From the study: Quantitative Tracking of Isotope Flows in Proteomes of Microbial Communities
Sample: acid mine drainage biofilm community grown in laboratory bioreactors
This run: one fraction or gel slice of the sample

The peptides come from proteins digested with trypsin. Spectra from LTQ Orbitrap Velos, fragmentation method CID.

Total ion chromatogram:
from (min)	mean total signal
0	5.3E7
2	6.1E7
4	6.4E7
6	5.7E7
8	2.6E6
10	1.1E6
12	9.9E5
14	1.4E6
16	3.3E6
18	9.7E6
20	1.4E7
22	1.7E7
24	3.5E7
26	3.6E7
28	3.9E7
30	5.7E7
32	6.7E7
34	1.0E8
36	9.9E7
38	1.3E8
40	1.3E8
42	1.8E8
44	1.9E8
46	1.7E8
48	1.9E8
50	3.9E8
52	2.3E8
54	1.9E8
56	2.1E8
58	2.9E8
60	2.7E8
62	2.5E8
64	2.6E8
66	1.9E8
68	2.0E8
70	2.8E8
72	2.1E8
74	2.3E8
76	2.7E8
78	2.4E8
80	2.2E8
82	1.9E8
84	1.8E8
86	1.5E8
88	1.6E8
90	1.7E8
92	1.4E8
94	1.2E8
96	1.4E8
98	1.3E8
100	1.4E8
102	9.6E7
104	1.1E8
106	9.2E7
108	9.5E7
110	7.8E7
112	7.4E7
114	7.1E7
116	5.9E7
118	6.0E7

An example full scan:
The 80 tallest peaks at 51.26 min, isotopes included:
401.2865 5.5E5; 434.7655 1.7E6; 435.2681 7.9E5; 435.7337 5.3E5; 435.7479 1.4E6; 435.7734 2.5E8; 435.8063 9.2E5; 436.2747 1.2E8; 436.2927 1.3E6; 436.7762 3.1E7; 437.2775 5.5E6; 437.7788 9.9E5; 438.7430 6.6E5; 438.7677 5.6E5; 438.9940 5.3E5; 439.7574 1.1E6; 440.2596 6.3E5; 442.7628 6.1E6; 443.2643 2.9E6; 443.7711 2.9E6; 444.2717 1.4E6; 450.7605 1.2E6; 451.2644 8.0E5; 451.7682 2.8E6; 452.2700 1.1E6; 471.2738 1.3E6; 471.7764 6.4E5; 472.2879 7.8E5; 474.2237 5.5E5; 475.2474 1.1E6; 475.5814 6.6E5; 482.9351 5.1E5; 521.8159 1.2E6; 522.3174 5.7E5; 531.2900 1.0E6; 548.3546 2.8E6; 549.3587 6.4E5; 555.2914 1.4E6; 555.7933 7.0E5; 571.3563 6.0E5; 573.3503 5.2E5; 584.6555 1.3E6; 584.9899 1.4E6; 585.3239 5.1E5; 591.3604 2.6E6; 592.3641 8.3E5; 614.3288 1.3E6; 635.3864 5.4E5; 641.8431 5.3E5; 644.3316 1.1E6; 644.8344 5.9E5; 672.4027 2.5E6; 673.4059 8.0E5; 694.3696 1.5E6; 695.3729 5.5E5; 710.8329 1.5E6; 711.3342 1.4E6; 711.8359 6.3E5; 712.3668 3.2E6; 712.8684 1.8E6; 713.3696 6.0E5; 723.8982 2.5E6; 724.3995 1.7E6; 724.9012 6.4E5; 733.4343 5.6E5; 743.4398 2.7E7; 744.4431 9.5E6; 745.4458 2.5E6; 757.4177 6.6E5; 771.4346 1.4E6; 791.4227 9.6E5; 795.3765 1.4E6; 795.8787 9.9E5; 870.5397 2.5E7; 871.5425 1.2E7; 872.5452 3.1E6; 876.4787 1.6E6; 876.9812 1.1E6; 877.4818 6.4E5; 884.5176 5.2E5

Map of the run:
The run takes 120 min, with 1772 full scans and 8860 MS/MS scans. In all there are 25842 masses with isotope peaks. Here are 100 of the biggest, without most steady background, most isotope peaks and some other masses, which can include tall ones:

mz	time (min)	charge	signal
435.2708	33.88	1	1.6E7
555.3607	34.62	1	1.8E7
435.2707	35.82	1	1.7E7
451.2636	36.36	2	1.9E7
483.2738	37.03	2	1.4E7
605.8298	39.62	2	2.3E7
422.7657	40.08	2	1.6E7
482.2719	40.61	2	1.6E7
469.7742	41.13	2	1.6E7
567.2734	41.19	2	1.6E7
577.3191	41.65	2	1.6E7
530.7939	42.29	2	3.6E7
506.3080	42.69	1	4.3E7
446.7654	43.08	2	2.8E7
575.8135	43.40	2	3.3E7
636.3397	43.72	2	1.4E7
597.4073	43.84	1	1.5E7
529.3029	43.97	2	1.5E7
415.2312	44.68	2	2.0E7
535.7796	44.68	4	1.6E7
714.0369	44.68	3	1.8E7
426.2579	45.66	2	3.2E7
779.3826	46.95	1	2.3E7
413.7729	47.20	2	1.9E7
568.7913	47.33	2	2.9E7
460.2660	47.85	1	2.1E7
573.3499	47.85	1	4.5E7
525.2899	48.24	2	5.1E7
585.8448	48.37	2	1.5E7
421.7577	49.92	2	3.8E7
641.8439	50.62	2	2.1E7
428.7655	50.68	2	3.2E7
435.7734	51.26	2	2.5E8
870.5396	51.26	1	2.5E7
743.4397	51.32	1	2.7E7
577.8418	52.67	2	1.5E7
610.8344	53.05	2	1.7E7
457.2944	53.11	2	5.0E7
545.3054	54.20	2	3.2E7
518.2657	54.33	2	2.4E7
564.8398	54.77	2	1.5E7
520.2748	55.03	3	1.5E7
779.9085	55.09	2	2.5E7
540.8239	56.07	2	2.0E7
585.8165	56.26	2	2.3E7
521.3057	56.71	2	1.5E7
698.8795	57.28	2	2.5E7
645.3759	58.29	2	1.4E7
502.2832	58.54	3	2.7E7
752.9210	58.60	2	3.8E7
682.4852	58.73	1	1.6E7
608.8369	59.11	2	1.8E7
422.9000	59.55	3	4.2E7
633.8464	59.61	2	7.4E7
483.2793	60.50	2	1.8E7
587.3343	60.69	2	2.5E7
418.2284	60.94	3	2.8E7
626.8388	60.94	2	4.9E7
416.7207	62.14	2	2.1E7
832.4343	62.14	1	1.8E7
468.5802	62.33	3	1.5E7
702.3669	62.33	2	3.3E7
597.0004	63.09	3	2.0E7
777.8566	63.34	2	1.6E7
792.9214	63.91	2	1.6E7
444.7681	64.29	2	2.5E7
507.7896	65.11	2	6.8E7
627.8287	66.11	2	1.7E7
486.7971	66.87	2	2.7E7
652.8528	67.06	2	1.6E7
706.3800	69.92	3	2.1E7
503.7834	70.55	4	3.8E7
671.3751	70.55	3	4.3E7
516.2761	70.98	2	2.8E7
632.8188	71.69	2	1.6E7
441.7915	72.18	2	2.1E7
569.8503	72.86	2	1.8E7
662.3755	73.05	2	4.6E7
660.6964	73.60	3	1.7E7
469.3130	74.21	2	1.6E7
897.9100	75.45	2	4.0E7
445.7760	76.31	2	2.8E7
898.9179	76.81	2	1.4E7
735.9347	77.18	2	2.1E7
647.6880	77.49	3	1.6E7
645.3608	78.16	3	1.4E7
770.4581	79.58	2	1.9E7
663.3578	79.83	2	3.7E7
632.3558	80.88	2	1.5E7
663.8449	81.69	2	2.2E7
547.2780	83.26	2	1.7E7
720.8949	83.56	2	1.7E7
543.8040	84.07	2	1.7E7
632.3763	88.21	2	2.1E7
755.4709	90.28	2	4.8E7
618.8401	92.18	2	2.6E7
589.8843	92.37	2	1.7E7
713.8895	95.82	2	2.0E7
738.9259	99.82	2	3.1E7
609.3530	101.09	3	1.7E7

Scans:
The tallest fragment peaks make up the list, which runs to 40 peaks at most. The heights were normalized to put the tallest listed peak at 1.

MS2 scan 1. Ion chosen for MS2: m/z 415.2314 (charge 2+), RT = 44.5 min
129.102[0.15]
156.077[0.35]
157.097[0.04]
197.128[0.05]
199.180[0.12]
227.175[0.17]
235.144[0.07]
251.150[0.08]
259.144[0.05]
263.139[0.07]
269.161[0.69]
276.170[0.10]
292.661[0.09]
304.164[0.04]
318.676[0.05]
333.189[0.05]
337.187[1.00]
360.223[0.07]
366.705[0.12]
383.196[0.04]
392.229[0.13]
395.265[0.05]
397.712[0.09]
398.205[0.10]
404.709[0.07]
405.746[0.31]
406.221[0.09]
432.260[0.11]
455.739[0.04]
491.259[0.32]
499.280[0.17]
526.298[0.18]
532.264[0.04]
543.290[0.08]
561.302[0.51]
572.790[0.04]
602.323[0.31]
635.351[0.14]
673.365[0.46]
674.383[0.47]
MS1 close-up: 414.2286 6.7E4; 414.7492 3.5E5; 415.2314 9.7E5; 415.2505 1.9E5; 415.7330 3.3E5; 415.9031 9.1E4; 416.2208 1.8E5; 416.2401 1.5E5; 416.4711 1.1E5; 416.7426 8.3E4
Ion assignments: y1 at 156.077; y2 at 269.161; y3 at 398.205; y4 at 526.298; y5 at 673.365; y5(2+) at 337.187; b2 at 157.097; b3 at 304.164; b4 at 432.260; b5 at 561.302; b6 at 674.383; y2-18 at 251.150; b5-18 at 543.290; a2 at 129.102; a3 at 276.170
Leading candidate: GVFKEIH
Conf.: 0.99

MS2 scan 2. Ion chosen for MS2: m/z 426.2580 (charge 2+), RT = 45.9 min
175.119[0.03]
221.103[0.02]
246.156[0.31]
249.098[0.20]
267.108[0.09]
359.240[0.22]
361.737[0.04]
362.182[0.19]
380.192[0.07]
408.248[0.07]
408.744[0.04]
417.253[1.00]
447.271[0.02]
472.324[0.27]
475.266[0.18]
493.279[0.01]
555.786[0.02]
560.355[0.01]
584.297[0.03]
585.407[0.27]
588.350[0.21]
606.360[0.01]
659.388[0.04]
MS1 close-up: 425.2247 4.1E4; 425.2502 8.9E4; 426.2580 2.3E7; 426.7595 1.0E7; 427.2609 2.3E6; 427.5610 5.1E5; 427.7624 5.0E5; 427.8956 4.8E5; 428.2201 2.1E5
Ion assignments: y1 at 175.119; y2 at 246.156; y3 at 359.240; y4 at 472.324; y5 at 585.407; y6(2+) at 361.737; b2 at 267.108; b3 at 380.192; b4 at 493.279; b5 at 606.360; b2-18 at 249.098; b3-18 at 362.182; b4-18 at 475.266; b5-18 at 588.350; b6-18 at 659.388; parent-18(2+) at 417.253
Leading candidate: EHILLAR
Conf.: 0.99

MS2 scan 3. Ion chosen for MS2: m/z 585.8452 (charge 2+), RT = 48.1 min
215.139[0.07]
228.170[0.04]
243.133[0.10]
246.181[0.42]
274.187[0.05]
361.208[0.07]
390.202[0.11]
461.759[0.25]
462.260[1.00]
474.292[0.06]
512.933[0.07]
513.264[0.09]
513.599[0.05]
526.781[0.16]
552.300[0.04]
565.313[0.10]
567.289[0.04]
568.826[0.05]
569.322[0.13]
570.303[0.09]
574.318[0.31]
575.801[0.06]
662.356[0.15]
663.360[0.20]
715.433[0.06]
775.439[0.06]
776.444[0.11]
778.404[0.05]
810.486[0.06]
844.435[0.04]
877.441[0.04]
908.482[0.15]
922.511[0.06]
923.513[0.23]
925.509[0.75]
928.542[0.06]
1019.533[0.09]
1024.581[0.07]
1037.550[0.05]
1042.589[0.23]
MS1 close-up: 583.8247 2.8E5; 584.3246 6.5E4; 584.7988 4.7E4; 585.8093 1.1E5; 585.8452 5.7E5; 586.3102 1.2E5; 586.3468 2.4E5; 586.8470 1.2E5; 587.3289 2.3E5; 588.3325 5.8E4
Ion assignments: y2 at 246.181; y3 at 361.208; y4 at 474.292; y6 at 715.433; y8 at 928.542; y9 at 1042.589; b7 at 810.486; b8 at 925.509; b9 at 1024.581; y2-18 at 228.170; b5-17 at 567.289; b8-17 at 908.482
Leading candidate: KNNVQIIDVK
Conf.: 0.99

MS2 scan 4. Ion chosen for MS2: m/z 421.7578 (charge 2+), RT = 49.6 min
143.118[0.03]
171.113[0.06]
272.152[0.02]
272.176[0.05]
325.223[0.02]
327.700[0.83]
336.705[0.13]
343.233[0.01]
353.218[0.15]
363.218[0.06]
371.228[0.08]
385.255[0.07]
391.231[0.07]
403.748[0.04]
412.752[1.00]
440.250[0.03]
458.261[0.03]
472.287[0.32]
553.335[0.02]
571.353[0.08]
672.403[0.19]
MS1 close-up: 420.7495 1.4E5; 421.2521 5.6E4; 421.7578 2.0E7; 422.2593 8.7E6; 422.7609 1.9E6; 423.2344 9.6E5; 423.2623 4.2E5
Ion assignments: y3 at 385.255; y4 at 472.287; y6 at 672.403; y6(2+) at 336.705; b2 at 171.113; b4 at 371.228; b5 at 458.261; y6-18(2+) at 327.700; y7-18(2+) at 363.218; b4-18 at 353.218; b5-18 at 440.250; b6-18 at 553.335; a2 at 143.118; a4 at 343.233; parent-18(2+) at 412.752
Leading candidate: VATVSLPR
Conf.: 0.98

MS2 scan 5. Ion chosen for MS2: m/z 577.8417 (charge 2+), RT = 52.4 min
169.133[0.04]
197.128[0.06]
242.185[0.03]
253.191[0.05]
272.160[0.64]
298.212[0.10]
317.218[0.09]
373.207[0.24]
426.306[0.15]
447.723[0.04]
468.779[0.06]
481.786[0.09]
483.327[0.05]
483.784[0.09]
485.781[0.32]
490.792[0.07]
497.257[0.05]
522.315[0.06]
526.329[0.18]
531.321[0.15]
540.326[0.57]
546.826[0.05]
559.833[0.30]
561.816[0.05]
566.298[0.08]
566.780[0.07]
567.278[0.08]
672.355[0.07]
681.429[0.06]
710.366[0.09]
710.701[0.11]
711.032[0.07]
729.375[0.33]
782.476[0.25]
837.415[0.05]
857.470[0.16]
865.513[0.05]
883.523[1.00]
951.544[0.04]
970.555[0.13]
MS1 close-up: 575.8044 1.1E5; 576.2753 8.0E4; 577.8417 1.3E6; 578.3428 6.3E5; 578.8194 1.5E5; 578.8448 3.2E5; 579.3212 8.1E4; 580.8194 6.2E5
Ion assignments: y3 at 272.160; y4 at 373.207; y7 at 672.355; y8 at 729.375; y9 at 857.470; y10 at 970.555; y10(2+) at 485.781; b3 at 298.212; b4 at 426.306; b5 at 483.327; b7 at 681.429; b8 at 782.476; b9 at 883.523; b10(2+) at 490.792; b11(2+) at 540.326; b9-18 at 865.513; b10-18(2+) at 481.786; b11-18(2+) at 531.321; internal-PV-28 at 169.133; internal-PV at 197.128; internal-IK at 242.185
Leading candidate: IAIKGPTTTPVG
Conf.: 0.99

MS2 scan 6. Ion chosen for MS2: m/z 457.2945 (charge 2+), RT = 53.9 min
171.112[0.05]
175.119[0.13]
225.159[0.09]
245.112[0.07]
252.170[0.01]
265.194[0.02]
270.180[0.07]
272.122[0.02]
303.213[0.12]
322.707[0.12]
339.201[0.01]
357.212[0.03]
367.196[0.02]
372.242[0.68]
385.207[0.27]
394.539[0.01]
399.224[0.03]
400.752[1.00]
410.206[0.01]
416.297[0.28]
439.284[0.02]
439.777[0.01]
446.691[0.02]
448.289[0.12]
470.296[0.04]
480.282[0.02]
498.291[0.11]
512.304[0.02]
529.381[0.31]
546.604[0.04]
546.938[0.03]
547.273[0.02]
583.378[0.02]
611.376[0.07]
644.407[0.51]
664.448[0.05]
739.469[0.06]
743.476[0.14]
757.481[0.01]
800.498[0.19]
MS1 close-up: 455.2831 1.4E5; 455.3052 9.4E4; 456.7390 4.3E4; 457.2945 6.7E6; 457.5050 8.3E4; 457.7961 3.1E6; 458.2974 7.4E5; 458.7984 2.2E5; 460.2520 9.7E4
Ion assignments: y1 at 175.119; y2 at 303.213; y3 at 416.297; y4 at 529.381; y4(2+) at 265.194; y5 at 644.407; y5(2+) at 322.707; y6 at 743.476; y6(2+) at 372.242; y7 at 800.498; y7(2+) at 400.752; b2 at 171.112; b3 at 270.180; b4 at 385.207; b5 at 498.291; b6 at 611.376; b7 at 739.469; b3-18 at 252.170; b4-18 at 367.196; b5-18 at 480.282; a4 at 357.212; a5 at 470.296; a6 at 583.378; parent-18(2+) at 448.289; internal-GVN(+0.98) at 272.122
Leading candidate: IGVN(+0.98)IIKR
Conf.: 0.99

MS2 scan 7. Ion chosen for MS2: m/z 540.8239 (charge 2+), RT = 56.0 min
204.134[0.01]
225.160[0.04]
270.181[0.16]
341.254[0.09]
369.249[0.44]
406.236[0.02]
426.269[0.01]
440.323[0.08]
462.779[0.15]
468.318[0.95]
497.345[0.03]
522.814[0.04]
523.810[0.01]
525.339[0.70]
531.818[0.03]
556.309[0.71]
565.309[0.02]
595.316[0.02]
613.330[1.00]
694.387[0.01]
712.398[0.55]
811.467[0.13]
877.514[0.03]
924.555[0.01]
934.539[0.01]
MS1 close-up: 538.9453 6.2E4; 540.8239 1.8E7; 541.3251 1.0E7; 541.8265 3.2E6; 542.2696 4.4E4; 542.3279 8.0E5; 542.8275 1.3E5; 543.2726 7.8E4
Ion assignments: y2 at 204.134; y6 at 556.309; y7 at 613.330; y8 at 712.398; y9 at 811.467; y9(2+) at 406.236; y10 at 924.555; y10(2+) at 462.779; b3 at 270.181; b4 at 369.249; b5 at 468.318; b6 at 525.339; b10 at 877.514; b11 at 934.539; y7-18 at 595.316; y8-18 at 694.387; a4 at 341.254; a5 at 440.323; a6 at 497.345; parent-18(2+) at 531.818
Leading candidate: GVLVVGPPGTGK
Conf.: 0.99

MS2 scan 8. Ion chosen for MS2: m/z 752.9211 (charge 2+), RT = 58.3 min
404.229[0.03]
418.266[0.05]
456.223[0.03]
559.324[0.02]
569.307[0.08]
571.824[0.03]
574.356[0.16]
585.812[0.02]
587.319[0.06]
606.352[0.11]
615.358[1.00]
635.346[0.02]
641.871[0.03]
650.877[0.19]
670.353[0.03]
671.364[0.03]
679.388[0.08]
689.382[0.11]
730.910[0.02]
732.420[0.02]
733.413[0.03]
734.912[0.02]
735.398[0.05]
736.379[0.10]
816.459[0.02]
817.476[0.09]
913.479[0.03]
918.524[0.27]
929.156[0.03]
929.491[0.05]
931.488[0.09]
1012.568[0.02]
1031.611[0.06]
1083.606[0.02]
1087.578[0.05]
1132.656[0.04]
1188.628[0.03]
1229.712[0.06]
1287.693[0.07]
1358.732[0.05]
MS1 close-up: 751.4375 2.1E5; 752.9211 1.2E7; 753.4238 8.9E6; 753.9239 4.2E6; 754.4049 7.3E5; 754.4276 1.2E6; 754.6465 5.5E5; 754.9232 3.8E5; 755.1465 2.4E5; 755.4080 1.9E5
Ion assignments: y4 at 418.266; y6 at 574.356; y7 at 689.382; y8 at 817.476; y9 at 918.524; y10 at 1031.611; y11 at 1132.656; y12 at 1229.712; y12(2+) at 615.358; y13(2+) at 650.877; y14(2+) at 679.388; b6 at 587.319; b8 at 816.459; b9 at 931.488; b11 at 1087.578; b12 at 1188.628; b13 at 1287.693; b14 at 1358.732; y12-18(2+) at 606.352; y13-18(2+) at 641.871; b5-18 at 456.223; b6-18 at 569.307; b7-18 at 670.353; b9-18 at 913.479; b12-18(2+) at 585.812; b13-18(2+) at 635.346; a6 at 559.324
Leading candidate: FGAPTITKDGVTVAK
Conf.: 0.99

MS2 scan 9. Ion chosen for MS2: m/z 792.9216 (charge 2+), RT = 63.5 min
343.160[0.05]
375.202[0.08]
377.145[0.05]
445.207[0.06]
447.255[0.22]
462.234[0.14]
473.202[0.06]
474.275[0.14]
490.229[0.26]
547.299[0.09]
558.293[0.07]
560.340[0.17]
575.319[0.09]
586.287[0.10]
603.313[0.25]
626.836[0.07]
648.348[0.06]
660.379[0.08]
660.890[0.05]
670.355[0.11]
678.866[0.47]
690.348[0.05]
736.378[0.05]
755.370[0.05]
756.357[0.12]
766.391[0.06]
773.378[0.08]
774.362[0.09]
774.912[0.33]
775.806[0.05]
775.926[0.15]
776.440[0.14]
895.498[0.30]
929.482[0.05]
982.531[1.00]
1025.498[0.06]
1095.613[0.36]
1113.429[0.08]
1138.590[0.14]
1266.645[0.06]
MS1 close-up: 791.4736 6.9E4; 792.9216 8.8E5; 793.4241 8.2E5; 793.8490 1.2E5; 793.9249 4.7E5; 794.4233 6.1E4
Ion assignments: y5 at 447.255; y6 at 560.340; y9 at 895.498; y10 at 982.531; y11 at 1095.613; y13(2+) at 678.866; y14(2+) at 736.378; b3 at 343.160; b4 at 490.229; b5 at 603.313; b6 at 690.348; b9 at 1025.498; b10 at 1138.590; b12 at 1266.645; y8-18 at 776.440; y13-17(2+) at 670.355; b4-17 at 473.202; b5-17 at 586.287; b7-18 at 773.378; b7-17 at 774.362; a4 at 462.234; a5 at 575.319; internal-NFI at 375.202; internal-DNF at 377.145; internal-PHIGAA at 547.299
Leading candidate: LDNFISTPHIGAATK
Conf.: 0.99

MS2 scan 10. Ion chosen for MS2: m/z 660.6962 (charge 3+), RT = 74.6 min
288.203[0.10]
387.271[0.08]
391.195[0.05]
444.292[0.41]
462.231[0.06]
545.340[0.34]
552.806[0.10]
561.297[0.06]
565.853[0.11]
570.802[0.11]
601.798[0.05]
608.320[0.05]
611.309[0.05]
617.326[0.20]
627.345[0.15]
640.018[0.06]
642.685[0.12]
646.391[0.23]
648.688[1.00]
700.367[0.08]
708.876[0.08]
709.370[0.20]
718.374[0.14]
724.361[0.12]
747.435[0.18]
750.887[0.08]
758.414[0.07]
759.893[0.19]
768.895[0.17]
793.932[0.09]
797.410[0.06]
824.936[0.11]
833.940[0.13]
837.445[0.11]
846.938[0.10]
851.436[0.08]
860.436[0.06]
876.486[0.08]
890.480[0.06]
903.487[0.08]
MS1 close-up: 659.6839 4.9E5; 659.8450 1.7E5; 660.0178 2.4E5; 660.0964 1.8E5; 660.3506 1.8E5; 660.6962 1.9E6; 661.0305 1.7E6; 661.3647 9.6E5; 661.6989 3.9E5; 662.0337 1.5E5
Ion assignments: y2 at 288.203; y3 at 387.271; y4 at 444.292; y5 at 545.340; y6 at 646.391; y7 at 747.435; y8 at 876.486; y16(2+) at 833.940; y17(2+) at 890.480; b11(2+) at 552.806; b12(2+) at 617.326; b14(2+) at 718.374; b15(2+) at 768.895; b16(2+) at 797.410; b17(2+) at 846.938; b18(2+) at 903.487; y12-18(2+) at 601.798; y16-18(2+) at 824.936; b12-18(2+) at 608.320; b14-18(2+) at 709.370; b15-18(2+) at 759.893
Leading candidate: SLLPHVIGGTEETTTGVIR
Conf.: 0.99

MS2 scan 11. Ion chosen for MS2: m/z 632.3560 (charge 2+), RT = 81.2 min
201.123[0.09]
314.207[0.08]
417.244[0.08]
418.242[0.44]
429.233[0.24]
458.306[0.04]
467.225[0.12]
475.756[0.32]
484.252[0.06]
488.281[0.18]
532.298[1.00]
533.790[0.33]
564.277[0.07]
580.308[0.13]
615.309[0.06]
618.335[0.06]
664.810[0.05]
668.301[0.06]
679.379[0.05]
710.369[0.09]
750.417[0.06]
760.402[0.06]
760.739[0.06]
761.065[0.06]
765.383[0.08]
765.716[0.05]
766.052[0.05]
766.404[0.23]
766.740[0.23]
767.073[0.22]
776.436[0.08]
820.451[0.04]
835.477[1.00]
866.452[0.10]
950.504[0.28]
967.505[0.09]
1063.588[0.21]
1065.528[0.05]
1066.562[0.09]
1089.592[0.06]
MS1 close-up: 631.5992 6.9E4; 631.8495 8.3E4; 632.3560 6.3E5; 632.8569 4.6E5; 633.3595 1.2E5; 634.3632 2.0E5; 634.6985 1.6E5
Ion assignments: y3 at 417.244; y4 at 488.281; y7 at 835.477; y7(2+) at 418.242; y8 at 950.504; y8(2+) at 475.756; y9 at 1063.588; y9(2+) at 532.298; b2 at 201.123; b3 at 314.207; b4 at 429.233; b7 at 776.436; b10 at 1089.592
Leading candidate: SILDPLHALER
Conf.: 0.99

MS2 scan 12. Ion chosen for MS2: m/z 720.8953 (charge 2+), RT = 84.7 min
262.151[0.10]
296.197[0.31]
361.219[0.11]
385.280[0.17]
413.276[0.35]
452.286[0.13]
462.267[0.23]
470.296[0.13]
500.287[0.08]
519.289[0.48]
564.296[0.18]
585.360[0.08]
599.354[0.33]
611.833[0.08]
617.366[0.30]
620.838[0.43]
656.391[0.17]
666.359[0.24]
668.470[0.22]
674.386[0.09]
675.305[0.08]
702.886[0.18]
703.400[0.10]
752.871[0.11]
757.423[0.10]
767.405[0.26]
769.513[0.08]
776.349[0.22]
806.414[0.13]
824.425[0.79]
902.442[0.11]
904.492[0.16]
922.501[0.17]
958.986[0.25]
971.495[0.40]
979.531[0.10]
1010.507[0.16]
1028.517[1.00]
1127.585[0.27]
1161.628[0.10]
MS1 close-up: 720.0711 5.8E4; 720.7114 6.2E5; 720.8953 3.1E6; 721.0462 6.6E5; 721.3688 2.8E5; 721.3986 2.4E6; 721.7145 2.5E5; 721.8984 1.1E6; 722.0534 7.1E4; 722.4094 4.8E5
Ion assignments: y2 at 262.151; y3 at 361.219; y4 at 462.267; y5 at 519.289; y6 at 666.359; y7 at 767.405; y8 at 824.425; y9 at 971.495; y10 at 1028.517; y11 at 1127.585; y11(2+) at 564.296; y12(2+) at 620.838; b4 at 413.276; b5 at 470.296; b6 at 617.366; b7 at 674.386; b9 at 922.501; b10 at 979.531; y8-18 at 806.414; y10-18 at 1010.507; y12-18(2+) at 611.833; b3-18 at 296.197; b5-18 at 452.286; b6-18 at 599.354; b8-18 at 757.423; b9-18 at 904.492; b12-18 at 1161.628; a4 at 385.280
Leading candidate: VTIVGFGTFGTVSR
Conf.: 0.99

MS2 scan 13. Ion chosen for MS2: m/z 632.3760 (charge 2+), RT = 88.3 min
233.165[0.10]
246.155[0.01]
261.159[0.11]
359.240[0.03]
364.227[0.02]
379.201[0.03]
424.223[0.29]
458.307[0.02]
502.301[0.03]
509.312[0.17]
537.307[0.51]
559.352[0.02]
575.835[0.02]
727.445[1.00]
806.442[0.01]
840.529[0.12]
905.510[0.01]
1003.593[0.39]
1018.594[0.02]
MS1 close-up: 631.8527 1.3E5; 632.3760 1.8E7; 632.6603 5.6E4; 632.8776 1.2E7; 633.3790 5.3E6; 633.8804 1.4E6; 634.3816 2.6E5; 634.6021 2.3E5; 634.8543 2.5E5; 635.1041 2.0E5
Ion assignments: y2 at 246.155; y3 at 359.240; y4 at 458.307; y5 at 559.352; y7 at 727.445; y7(2+) at 364.227; y8 at 840.529; y9 at 1003.593; y9(2+) at 502.301; y10(2+) at 575.835; b2 at 261.159; b3 at 424.223; b4 at 537.307; b7 at 806.442; b8 at 905.510; b9 at 1018.594; a2 at 233.165; a4 at 509.312
Leading candidate: IFYLPATVLAR
Conf.: 0.95

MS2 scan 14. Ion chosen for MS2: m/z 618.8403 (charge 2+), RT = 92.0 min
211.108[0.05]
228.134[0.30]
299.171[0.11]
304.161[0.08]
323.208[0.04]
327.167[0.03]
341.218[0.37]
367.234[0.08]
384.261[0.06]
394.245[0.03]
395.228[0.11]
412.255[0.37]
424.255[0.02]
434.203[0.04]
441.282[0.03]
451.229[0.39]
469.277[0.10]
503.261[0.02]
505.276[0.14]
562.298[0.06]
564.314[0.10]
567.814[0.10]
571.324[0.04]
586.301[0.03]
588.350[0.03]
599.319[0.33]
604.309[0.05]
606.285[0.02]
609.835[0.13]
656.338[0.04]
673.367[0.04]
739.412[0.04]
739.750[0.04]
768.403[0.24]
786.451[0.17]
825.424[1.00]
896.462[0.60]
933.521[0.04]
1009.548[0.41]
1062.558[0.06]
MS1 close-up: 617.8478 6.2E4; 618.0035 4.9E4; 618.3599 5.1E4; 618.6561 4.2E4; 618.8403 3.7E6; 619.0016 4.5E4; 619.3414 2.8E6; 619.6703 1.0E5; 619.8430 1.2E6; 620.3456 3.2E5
Ion assignments: y2 at 304.161; y3 at 451.229; y4 at 564.314; y6 at 768.403; y7 at 825.424; y8 at 896.462; y9 at 1009.548; y9(2+) at 505.276; y10(2+) at 562.298; b2 at 228.134; b3 at 341.218; b4 at 412.255; b5 at 469.277; b7 at 673.367; b8 at 786.451; b9 at 933.521; b10 at 1062.558; y3-17 at 434.203; y5-17 at 604.309; b2-17 at 211.108; b3-18 at 323.208; b4-18 at 394.245; b4-17 at 395.228; b6-17 at 599.319; b7-17 at 656.338; a4 at 384.261; a5 at 441.282; parent-18(2+) at 609.835; internal-NLA at 299.171
Leading candidate: INLAGFGIFER
Conf.: 0.99

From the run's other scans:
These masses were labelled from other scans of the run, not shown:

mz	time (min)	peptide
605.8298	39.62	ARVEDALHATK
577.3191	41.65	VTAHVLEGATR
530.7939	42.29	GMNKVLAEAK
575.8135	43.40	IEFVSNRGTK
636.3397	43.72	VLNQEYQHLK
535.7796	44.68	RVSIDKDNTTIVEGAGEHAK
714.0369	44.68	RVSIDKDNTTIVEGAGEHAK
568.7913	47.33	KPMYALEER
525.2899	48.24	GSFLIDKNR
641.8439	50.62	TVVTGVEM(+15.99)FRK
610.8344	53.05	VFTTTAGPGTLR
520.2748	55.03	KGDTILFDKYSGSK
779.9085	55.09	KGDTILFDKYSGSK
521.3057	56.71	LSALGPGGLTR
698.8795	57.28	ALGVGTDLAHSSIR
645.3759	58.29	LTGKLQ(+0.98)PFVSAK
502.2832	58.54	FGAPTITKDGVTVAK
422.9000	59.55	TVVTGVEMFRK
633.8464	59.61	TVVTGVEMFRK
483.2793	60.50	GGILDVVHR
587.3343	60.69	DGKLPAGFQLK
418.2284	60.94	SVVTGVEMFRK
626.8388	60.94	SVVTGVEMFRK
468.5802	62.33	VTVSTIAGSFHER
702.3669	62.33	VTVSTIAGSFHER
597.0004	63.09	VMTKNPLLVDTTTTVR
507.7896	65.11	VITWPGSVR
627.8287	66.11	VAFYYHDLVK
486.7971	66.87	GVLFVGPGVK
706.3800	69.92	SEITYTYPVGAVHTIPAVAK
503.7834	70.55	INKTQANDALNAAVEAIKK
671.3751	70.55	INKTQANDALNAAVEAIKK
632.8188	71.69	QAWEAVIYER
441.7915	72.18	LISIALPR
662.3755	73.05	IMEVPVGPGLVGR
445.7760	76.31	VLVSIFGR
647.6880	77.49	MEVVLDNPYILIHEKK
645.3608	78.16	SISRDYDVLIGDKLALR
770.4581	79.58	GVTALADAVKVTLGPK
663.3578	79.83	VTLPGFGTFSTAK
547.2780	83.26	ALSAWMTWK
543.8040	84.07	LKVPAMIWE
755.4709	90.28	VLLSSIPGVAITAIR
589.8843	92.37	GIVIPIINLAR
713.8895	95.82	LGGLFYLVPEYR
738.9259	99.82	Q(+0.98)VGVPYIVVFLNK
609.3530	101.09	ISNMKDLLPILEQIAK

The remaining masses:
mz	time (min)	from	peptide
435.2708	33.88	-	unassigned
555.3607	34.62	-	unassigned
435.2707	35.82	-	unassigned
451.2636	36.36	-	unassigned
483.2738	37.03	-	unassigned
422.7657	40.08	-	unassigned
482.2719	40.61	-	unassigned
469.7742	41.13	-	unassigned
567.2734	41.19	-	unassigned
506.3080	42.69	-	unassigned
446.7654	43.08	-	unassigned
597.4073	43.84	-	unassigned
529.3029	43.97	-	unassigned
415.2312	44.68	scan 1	GVFKEIH
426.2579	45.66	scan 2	EHILLAR
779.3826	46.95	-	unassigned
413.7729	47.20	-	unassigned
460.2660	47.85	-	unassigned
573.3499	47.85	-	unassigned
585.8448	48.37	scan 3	KNNVQIIDVK
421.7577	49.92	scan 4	VATVSLPR
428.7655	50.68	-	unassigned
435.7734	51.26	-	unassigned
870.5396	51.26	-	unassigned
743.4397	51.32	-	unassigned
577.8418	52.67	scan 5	IAIKGPTTTPVG
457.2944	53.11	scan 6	IGVN(+0.98)IIKR
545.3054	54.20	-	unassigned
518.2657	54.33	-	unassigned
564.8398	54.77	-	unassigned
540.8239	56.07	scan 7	GVLVVGPPGTGK
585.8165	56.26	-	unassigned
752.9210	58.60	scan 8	FGAPTITKDGVTVAK
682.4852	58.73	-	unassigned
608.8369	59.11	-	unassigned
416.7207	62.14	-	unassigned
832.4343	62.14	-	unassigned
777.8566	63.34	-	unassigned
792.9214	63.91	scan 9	LDNFISTPHIGAATK
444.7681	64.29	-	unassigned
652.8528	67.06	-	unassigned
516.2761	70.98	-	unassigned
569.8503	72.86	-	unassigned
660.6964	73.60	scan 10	SLLPHVIGGTEETTTGVIR
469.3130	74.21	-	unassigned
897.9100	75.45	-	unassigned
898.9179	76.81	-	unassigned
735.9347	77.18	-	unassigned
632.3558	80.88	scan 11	SILDPLHALER
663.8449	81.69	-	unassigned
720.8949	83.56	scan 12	VTIVGFGTFGTVSR
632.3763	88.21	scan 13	IFYLPATVLAR
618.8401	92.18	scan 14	INLAGFGIFER